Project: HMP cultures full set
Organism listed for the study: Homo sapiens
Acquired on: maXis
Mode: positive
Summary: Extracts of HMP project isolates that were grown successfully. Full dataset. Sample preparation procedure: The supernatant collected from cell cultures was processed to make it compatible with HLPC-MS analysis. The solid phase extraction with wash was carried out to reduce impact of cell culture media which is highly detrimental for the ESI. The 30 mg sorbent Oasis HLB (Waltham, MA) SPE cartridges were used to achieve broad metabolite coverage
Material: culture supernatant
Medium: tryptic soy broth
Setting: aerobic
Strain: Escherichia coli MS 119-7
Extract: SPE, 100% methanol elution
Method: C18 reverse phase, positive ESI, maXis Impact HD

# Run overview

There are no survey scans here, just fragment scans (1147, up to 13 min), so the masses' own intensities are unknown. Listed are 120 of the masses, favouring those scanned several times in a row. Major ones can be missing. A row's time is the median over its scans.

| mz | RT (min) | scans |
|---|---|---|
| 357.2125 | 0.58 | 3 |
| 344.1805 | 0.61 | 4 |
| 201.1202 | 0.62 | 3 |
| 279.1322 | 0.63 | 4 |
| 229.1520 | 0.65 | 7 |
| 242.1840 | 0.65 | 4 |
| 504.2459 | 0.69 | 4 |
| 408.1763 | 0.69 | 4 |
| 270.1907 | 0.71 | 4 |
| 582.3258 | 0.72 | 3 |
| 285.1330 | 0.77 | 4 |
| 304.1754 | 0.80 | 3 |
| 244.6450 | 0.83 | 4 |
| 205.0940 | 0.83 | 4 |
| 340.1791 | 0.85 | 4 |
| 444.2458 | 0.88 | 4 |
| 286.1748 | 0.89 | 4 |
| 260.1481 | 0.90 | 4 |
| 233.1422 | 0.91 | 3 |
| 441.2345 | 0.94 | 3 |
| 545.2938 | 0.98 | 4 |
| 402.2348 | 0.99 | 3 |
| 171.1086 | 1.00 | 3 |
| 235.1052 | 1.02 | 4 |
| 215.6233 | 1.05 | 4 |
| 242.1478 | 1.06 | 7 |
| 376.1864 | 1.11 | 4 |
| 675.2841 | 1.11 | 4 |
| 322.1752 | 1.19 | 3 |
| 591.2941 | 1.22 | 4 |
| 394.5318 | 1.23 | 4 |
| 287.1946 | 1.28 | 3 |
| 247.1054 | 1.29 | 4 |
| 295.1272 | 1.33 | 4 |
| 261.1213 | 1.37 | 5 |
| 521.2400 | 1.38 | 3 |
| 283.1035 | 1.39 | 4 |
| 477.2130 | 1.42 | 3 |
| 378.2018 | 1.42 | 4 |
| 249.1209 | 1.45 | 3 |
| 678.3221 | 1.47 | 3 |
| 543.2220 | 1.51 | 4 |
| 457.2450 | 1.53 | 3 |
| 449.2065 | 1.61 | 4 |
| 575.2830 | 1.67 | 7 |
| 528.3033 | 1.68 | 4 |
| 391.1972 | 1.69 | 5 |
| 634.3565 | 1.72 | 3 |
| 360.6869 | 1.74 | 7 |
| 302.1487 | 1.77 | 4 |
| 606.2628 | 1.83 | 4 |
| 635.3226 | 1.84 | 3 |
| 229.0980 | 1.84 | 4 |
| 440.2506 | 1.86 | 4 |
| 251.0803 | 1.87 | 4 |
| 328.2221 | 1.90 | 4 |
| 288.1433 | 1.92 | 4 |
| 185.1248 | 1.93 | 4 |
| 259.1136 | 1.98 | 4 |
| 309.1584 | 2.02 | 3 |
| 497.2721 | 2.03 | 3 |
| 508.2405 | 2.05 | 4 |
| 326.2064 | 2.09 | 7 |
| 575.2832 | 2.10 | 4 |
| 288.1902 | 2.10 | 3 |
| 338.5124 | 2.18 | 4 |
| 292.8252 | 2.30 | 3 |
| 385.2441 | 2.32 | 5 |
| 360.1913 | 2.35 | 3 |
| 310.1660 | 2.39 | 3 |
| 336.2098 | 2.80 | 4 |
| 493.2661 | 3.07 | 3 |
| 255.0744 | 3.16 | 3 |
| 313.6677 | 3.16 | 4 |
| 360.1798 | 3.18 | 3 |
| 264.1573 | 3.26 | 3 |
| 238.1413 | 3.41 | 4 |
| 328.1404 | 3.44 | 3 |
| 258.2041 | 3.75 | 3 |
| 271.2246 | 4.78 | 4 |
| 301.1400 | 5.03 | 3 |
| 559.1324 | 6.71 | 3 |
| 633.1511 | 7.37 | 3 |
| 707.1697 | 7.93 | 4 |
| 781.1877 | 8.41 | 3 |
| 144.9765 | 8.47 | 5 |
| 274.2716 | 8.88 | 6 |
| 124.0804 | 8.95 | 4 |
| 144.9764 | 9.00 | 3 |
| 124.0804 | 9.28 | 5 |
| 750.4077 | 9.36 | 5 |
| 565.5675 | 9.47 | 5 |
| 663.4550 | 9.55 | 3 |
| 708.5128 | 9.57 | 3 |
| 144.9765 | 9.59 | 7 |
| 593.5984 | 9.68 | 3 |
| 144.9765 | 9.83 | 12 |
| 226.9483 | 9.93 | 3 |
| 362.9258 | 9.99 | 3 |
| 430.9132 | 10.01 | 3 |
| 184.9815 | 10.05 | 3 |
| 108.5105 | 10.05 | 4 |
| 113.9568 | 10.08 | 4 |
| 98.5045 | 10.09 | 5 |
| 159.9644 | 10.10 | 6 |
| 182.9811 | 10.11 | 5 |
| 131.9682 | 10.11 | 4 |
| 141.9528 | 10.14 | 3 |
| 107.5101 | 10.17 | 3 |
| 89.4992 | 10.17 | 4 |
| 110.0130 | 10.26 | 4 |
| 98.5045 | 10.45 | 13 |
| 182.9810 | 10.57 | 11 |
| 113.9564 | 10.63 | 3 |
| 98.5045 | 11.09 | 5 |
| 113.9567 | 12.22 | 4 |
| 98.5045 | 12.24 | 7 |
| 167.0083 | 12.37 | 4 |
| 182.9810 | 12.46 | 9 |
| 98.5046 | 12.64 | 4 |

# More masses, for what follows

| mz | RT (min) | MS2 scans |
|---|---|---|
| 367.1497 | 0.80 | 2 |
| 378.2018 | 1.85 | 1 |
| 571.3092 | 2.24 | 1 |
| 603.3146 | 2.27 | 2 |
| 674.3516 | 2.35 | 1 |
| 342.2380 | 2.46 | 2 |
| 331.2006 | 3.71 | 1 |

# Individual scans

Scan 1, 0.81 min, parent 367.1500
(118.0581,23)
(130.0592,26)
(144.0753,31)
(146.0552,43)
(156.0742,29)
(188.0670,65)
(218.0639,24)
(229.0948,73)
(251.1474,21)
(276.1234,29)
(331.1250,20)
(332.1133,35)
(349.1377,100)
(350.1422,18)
Precursor loses H2O to 349.1377, H2O + NH3 to 332.1133. Likely 1-beta-D-Glucopyranosyl-L-tryptophan, NC(Cc1cn(C2OC(CO)C(O)C(O)C2O)c2ccccc12)C(=O)O or a close isomer (C17H22N2O7, [M+H]+). Estimated probability 0.80.

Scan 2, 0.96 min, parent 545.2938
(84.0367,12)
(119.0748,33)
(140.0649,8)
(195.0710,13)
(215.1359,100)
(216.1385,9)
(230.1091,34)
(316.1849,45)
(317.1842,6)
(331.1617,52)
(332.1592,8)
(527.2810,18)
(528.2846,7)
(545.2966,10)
Assigned product ions: 527.2810 C23H39N6O8+, 317.1842 C18H25N2O3+, 316.1849 C14H26N3O5+, 195.0710 C4H11N4O5+. Likely formula C23H40N6O9 ([M+H]+, ion C23H41N6O9+). Estimated probability 0.97. Class: Carboxylic acids and derivatives.
Possible structures for C23H40N6O9 [M+H]+ (probability): CC(C)C(NC(=O)C1CCCN1C(=O)C(NC(=O)C(CCC(N)=O)NC(=O)C(N)C(C)O)C(C)O)C(=O)O (in silico) (0.19) | other (0.81)

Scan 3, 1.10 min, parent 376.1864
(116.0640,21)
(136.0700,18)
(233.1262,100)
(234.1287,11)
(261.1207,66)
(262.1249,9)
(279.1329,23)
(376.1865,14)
Assigned product ions: 279.1329 C14H19N2O4+, 261.1207 C14H17N2O3+, 233.1262 C13H17N2O2+, 136.0700 C3H10N3O3+. Likely Pro-Tyr-Pro, O=C(NC(Cc1ccc(O)cc1)C(=O)N1CCCC1C(=O)O)C1CCCN1 or a close isomer (C19H25N3O5, [M+H]+). Estimated probability 0.72.

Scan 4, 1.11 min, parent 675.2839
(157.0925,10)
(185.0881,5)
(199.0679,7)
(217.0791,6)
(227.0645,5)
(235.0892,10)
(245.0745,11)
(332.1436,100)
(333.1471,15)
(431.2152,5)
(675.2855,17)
Likely formula C27H42N6O14 ([M+H]+, ion C27H43N6O14+). Estimated probability 0.98. Class: Polypeptides.

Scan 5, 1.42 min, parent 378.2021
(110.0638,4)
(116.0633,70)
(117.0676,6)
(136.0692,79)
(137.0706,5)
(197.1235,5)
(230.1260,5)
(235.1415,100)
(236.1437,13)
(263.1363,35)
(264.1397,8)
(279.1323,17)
Likely formula C19H27N3O5 ([M+H]+, ion C19H28N3O5+).

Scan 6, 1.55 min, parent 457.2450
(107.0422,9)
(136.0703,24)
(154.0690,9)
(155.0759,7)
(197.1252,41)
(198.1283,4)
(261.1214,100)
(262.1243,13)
Assigned ions: 261.1214 C14H17N2O3+, 197.1252 C5H17N4O4+, 136.0703 C3H10N3O3+. [M+H]+ of C24H32N4O5; a weak lead is Mabetailiamide, CC(C)C1NC(=O)C2CCCN2C(=O)C(Cc2ccc(O)cc2)NC(=O)C2CCCN2C1=O or something close to it. Estimated probability 0.52. Class: Carboxylic acids and derivatives.

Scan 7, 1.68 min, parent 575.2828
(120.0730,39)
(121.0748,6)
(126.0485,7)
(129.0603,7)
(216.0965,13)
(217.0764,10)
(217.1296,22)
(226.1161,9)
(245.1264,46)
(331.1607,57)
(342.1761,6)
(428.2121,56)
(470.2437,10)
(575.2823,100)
Likely NC(=O)CCC(NC(=O)C1CCCN1C(=O)C1CCCN1C(=O)C(N)Cc1ccccc1)C(=O)NC(CO)C(=O)O or a close isomer (C27H38N6O8, [M+H]+). Estimated probability 0.72. Class: Polypeptides.

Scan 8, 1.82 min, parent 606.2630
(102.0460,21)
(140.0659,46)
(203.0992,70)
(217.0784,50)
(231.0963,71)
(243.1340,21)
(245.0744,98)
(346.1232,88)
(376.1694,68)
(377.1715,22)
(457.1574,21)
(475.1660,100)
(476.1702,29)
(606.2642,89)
Likely formula C24H39N5O13 ([M+H]+, ion C24H40N5O13+). Estimated probability 0.98.

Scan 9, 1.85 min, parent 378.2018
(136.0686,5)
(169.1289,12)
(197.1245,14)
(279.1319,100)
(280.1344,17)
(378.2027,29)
[M+H]+ of C19H27N3O5; a weak lead is Val-Pro-Tyr, CC(C)C(N)C(=O)N1CCCC1C(=O)NC(Cc1ccc(O)cc1)C(=O)O or something close to it. Estimated probability 0.61.

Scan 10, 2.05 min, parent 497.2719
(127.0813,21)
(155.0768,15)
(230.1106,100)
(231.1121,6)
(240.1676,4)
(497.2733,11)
[M+H]+ of C22H36N6O7; a weak lead is CCC(C)C(NC(=O)C1CCCN1C(=O)CN)C(=O)N1CCCC1C(=O)NC(CC(N)=O)C(=O)O or something close to it. Estimated probability 0.52. Class: Polypeptides.

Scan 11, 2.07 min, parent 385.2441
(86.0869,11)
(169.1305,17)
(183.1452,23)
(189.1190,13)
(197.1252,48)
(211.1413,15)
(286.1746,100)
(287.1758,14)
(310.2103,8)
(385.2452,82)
Assigned ions: 310.2103 C16H28N3O3+, 286.1746 C13H24N3O4+, 197.1252 C5H17N4O4+. Likely formula C18H32N4O5 ([M+H]+, ion C18H33N4O5+). Estimated probability 0.97.
Possible structures for C18H32N4O5 [M+H]+ (probability): CC(C)CC(NC(=O)C1CCCN1C(=O)C(N)C(C)C)C(=O)NCC(=O)O (in silico) (0.07) | CCC(C)C(NC(=O)C1CCCN1C(=O)C(N)C(C)C)C(=O)NCC(=O)O (in silico) (0.04) | other (0.89)

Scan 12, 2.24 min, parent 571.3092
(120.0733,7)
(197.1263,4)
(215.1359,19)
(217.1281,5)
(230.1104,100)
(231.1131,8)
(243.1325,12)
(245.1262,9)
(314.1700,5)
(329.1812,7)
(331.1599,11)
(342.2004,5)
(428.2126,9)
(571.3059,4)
Fragment formulas: 428.2126 C18H30N5O7+, 331.1599 C13H23N4O6+, 243.1325 C11H19N2O4+, 217.1281 C8H17N4O3+. [M+H]+ of C25H42N6O9; a weak lead is CCC(C)C(NC(=O)C(N)CCC(=O)O)C(=O)NC(C(=O)N1CCCC1C(=O)NC(CC(N)=O)C(=O)O)C(C)C or something close to it. Estimated probability 0.51.
Possible structures for C25H42N6O9 [M+H]+ (probability): CCC(C)C(NC(=O)C(N)CCC(=O)O)C(=O)NC(C(=O)N1CCCC1C(=O)NC(CC(N)=O)C(=O)O)C(C)C (0.13) | other (0.87)

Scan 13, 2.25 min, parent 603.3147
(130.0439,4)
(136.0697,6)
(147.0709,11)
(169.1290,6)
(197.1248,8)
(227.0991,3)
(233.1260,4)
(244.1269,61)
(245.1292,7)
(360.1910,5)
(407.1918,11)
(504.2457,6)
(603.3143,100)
Likely CC(C)C(N)C(=O)N1CCCC1C(=O)NC(Cc1ccc(O)cc1)C(=O)N1CCCC1C(=O)NC(CCC(N)=O)C(=O)O or a close isomer (C29H42N6O8, [M+H]+). Estimated probability 0.76.

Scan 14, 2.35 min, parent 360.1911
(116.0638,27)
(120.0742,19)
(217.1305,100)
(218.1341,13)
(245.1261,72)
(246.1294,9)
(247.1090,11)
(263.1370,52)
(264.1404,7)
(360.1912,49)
[M+H]+ of C19H25N3O4; a weak lead is Pro-Phe-Pro, O=C(NC(Cc1ccccc1)C(=O)N1CCCC1C(=O)O)C1CCCN1 or something close to it. Estimated probability 0.68.

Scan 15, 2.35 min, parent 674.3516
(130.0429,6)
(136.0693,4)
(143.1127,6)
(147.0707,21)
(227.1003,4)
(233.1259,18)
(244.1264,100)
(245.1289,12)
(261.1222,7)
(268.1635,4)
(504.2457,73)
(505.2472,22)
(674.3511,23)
[M+H]+ of C32H47N7O9; a weak lead is CC(N)C(=O)NC(C(=O)N1CCCC1C(=O)NC(Cc1ccc(O)cc1)C(=O)N1CCCC1C(=O)NC(CCC(N)=O)C(=O)O)C(C)C or something close to it. Estimated probability 0.50.

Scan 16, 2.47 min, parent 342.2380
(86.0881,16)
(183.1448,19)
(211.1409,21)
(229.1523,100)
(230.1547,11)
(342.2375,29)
[M+H]+ of C17H31N3O4; a weak lead is diprotin A, CCC(C)C(N)C(=O)N1CCCC1C(=O)NC(C(=O)O)C(C)CC or something close to it. A better scan would help confirm this. Estimated probability 0.58.
Possible structures for C17H31N3O4 [M+H]+ (probability): diprotin A, CCC(C)C(N)C(=O)N1CCCC1C(=O)NC(C(=O)O)C(C)CC (0.14) | other (0.86)

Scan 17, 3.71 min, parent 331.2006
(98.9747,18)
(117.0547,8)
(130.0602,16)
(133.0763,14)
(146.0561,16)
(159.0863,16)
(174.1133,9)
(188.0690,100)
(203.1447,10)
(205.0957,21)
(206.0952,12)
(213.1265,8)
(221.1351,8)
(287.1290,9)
Peaks explained: 213.1265 C15H17O+, 205.0957 C11H13N2O2+, 188.0690 C11H10NO2+, 174.1133 C8H16NO3+, 133.0763 C8H9N2+, 117.0547 C5H9O3+. Likely Trp-C8:0, CCCCCCCC(=O)NC(Cc1c[nH]c2ccccc12)C(=O)O or a close isomer (C19H26N2O3, [M+H]+). Estimated probability 0.75.
Possible structures for C19H26N2O3 [M+H]+ (probability): Trp-C8:0, CCCCCCCC(=O)NC(Cc1c[nH]c2ccccc12)C(=O)O (0.31) | other (0.69)

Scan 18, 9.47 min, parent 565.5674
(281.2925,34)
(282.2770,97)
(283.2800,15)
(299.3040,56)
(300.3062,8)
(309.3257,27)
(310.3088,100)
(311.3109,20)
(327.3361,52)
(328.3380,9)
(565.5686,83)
Assigned ions: 327.3361 C20H43N2O+, 310.3088 C20H40NO+, 299.3040 C18H39N2O+, 282.2770 C18H36NO+. Likely N-[2-(hexadecanoylamino)ethyl]octadecanamide, CCCCCCCCCCCCCCCCCC(=O)NCCNC(=O)CCCCCCCCCCCCCCC or a close isomer (C36H72N2O2, [M+H]+). Estimated probability 0.73.

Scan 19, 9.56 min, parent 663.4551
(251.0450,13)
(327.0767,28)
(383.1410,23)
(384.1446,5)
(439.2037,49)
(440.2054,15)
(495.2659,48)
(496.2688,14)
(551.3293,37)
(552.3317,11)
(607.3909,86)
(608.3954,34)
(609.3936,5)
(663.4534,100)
Level 2: Tris(2,4-di-tert-butylphenyl)phosphate | C42H63O4P | [M+H]+ | CC(C)(C)c1ccc(OP(=O)(Oc2ccc(C(C)(C)C)cc2C(C)(C)C)Oc2ccc(C(C)(C)C)cc2C(C)(C)C)c(C(C)(C)C)c1

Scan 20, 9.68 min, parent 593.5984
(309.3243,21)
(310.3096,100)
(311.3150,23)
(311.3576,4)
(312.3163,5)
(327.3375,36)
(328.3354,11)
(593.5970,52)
Likely CCCCCCCCCCCCCCCCCC(=O)NCCNC(=O)CCCCCCCCCCCCCCCCC or a close isomer (C38H76N2O2, [M+H]+). Estimated probability 0.73. Class: Fatty Acyls.

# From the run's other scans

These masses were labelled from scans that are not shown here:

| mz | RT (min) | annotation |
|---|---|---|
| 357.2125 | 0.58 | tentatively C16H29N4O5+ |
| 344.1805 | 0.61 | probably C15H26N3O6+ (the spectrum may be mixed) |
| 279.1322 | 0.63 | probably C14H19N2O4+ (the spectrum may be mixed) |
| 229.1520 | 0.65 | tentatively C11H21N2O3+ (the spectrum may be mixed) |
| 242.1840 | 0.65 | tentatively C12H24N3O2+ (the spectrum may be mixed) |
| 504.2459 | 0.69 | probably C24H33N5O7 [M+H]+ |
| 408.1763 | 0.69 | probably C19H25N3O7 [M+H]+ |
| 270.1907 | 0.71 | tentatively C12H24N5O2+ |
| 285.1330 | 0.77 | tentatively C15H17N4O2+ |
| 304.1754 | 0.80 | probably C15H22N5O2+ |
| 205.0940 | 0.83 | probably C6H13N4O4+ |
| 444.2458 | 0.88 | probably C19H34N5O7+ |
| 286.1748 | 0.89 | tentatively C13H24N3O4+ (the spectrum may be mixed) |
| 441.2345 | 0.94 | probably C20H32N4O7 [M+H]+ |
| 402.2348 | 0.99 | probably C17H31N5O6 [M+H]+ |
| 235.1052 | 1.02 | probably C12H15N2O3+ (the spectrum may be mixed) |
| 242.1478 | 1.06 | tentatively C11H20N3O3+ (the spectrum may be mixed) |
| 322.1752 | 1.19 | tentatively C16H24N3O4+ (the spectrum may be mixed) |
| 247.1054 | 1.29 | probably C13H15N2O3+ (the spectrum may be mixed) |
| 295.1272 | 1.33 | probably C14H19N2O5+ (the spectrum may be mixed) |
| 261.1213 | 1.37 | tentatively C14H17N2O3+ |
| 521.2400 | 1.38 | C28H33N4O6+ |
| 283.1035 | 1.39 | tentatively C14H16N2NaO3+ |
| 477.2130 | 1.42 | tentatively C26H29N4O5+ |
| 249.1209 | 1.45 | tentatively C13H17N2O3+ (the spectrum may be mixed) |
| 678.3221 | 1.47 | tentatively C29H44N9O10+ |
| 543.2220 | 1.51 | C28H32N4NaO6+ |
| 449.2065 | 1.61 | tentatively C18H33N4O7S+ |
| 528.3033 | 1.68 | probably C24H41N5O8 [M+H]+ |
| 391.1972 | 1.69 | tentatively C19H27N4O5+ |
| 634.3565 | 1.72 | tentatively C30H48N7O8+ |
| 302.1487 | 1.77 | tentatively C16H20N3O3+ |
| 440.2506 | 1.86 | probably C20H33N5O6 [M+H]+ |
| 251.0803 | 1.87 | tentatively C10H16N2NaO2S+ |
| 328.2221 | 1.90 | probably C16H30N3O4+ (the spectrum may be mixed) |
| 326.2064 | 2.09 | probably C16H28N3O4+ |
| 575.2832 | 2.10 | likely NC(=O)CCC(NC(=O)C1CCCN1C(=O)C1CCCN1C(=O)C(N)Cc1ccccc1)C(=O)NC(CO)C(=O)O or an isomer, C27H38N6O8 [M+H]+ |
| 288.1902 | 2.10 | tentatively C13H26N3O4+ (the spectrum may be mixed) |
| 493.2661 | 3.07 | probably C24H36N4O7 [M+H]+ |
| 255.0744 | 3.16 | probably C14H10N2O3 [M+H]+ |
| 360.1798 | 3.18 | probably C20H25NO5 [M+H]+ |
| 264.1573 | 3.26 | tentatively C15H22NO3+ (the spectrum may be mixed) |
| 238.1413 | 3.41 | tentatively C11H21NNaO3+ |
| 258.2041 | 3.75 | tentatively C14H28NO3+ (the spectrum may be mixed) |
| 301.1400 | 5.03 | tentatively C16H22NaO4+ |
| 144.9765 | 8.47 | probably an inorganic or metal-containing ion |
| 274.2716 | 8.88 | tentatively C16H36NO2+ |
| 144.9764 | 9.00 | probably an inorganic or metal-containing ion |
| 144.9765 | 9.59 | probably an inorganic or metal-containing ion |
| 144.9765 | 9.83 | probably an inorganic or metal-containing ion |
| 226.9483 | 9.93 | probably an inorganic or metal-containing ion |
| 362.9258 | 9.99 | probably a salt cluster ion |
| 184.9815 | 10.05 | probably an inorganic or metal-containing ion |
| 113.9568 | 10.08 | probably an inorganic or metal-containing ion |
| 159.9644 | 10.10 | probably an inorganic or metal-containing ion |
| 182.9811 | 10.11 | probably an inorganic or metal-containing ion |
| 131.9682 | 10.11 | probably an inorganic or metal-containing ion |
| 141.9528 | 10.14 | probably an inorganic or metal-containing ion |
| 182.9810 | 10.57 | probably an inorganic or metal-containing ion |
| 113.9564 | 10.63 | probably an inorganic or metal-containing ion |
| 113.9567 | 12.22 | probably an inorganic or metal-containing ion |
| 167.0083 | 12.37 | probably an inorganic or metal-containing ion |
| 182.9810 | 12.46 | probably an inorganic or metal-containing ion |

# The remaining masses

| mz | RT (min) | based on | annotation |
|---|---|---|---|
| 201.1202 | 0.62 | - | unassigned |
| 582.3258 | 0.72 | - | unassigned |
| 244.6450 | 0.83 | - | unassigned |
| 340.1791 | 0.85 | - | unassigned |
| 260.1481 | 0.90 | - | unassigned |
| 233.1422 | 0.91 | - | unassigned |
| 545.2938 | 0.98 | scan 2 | probably C23H40N6O9 [M+H]+ |
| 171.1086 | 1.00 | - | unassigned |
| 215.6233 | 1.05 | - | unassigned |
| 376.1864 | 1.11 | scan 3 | likely Pro-Tyr-Pro or an isomer, C19H25N3O5 [M+H]+ |
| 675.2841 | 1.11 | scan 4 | probably C27H42N6O14 [M+H]+ |
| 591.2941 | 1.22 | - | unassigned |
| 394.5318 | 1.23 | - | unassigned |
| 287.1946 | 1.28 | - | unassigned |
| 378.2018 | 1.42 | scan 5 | probably C19H27N3O5 [M+H]+ |
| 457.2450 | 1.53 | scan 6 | tentatively Mabetailiamide or an isomer, C24H32N4O5 [M+H]+ |
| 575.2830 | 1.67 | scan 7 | likely NC(=O)CCC(NC(=O)C1CCCN1C(=O)C1CCCN1C(=O)C(N)Cc1ccccc1)C(=O)NC(CO)C(=O)O or an isomer, C27H38N6O8 [M+H]+ |
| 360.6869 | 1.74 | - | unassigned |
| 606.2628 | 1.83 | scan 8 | probably C24H39N5O13 [M+H]+ |
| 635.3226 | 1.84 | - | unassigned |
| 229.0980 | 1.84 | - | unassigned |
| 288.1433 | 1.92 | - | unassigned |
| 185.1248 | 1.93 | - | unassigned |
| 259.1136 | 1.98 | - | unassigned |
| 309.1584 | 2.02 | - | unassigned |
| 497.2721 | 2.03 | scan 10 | tentatively CCC(C)C(NC(=O)C1CCCN1C(=O)CN)C(=O)N1CCCC1C(=O)NC(CC(N)=O)C(=O)O or an isomer, C22H36N6O7 [M+H]+ |
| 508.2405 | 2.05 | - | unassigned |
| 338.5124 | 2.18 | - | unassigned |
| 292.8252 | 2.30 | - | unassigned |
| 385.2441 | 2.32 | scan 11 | probably C18H32N4O5 [M+H]+ |
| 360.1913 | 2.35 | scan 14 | tentatively Pro-Phe-Pro or an isomer, C19H25N3O4 [M+H]+ |
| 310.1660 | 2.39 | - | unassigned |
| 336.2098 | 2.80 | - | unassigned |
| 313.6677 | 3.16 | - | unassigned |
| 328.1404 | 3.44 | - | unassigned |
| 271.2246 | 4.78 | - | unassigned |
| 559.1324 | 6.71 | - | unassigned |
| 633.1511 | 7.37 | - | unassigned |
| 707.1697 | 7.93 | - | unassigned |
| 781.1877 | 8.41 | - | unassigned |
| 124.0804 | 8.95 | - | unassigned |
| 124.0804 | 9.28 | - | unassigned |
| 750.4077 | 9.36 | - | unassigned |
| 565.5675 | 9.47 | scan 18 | likely N-[2-(hexadecanoylamino)ethyl]octadecanamide or an isomer, C36H72N2O2 [M+H]+, usually a lab contaminant |
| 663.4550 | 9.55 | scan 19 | putatively Tris(2,4-di-tert-butylphenyl)phosphate, C42H63O4P [M+H]+, usually a lab contaminant |
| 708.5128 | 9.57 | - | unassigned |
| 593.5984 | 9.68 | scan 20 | likely CCCCCCCCCCCCCCCCCC(=O)NCCNC(=O)CCCCCCCCCCCCCCCCC or an isomer, C38H76N2O2 [M+H]+, usually a lab contaminant |
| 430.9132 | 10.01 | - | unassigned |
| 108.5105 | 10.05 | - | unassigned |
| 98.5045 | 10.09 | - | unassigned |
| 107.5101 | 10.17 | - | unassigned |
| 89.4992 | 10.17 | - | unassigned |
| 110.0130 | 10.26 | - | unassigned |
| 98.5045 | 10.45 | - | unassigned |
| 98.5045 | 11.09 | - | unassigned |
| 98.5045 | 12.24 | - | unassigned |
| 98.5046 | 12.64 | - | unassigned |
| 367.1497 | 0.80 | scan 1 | likely 1-beta-D-Glucopyranosyl-L-tryptophan or an isomer, C17H22N2O7 [M+H]+ |
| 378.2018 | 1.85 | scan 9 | tentatively Val-Pro-Tyr or an isomer, C19H27N3O5 [M+H]+ |
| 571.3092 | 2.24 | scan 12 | tentatively CCC(C)C(NC(=O)C(N)CCC(=O)O)C(=O)NC(C(=O)N1CCCC1C(=O)NC(CC(N)=O)C(=O)O)C(C)C or an isomer, C25H42N6O9 [M+H]+ |
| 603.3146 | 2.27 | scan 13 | likely CC(C)C(N)C(=O)N1CCCC1C(=O)NC(Cc1ccc(O)cc1)C(=O)N1CCCC1C(=O)NC(CCC(N)=O)C(=O)O or an isomer, C29H42N6O8 [M+H]+ |
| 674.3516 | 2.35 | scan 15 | tentatively CC(N)C(=O)NC(C(=O)N1CCCC1C(=O)NC(Cc1ccc(O)cc1)C(=O)N1CCCC1C(=O)NC(CCC(N)=O)C(=O)O)C(C)C or an isomer, C32H47N7O9 [M+H]+ |
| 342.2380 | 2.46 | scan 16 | tentatively diprotin A or an isomer, C17H31N3O4 [M+H]+ |
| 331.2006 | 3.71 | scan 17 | likely Trp-C8:0 or an isomer, C19H26N2O3 [M+H]+ |

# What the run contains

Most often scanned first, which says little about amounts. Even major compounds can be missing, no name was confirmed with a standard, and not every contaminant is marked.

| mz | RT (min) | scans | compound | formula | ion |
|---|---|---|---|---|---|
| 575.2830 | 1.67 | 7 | likely NC(=O)CCC(NC(=O)C1CCCN1C(=O)C1CCCN1C(=O)C(N)Cc1ccccc1)C(=O)NC(CO)C(=O)O or an isomer | C27H38N6O8 | [M+H]+ |
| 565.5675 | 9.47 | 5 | likely N-[2-(hexadecanoylamino)ethyl]octadecanamide or an isomer, usually a lab contaminant | C36H72N2O2 | [M+H]+ |
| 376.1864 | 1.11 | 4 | likely Pro-Tyr-Pro or an isomer | C19H25N3O5 | [M+H]+ |
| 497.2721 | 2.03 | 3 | tentatively CCC(C)C(NC(=O)C1CCCN1C(=O)CN)C(=O)N1CCCC1C(=O)NC(CC(N)=O)C(=O)O or an isomer | C22H36N6O7 | [M+H]+ |
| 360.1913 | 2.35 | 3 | tentatively Pro-Phe-Pro or an isomer | C19H25N3O4 | [M+H]+ |
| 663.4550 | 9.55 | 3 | putatively Tris(2,4-di-tert-butylphenyl)phosphate, usually a lab contaminant | C42H63O4P | [M+H]+ |
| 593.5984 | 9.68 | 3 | likely CCCCCCCCCCCCCCCCCC(=O)NCCNC(=O)CCCCCCCCCCCCCCCCC or an isomer, usually a lab contaminant | C38H76N2O2 | [M+H]+ |
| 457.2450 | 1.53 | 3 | tentatively Mabetailiamide or an isomer | C24H32N4O5 | [M+H]+ |
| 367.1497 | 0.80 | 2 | likely 1-beta-D-Glucopyranosyl-L-tryptophan or an isomer | C17H22N2O7 | [M+H]+ |
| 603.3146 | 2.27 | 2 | likely CC(C)C(N)C(=O)N1CCCC1C(=O)NC(Cc1ccc(O)cc1)C(=O)N1CCCC1C(=O)NC(CCC(N)=O)C(=O)O or an isomer | C29H42N6O8 | [M+H]+ |
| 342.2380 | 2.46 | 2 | tentatively diprotin A or an isomer | C17H31N3O4 | [M+H]+ |
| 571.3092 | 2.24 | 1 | tentatively CCC(C)C(NC(=O)C(N)CCC(=O)O)C(=O)NC(C(=O)N1CCCC1C(=O)NC(CC(N)=O)C(=O)O)C(C)C or an isomer | C25H42N6O9 | [M+H]+ |
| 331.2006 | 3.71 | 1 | likely Trp-C8:0 or an isomer | C19H26N2O3 | [M+H]+ |
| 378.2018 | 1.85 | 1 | tentatively Val-Pro-Tyr or an isomer | C19H27N3O5 | [M+H]+ |
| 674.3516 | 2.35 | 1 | tentatively CC(N)C(=O)NC(C(=O)N1CCCC1C(=O)NC(Cc1ccc(O)cc1)C(=O)N1CCCC1C(=O)NC(CCC(N)=O)C(=O)O)C(C)C or an isomer | C32H47N7O9 | [M+H]+ |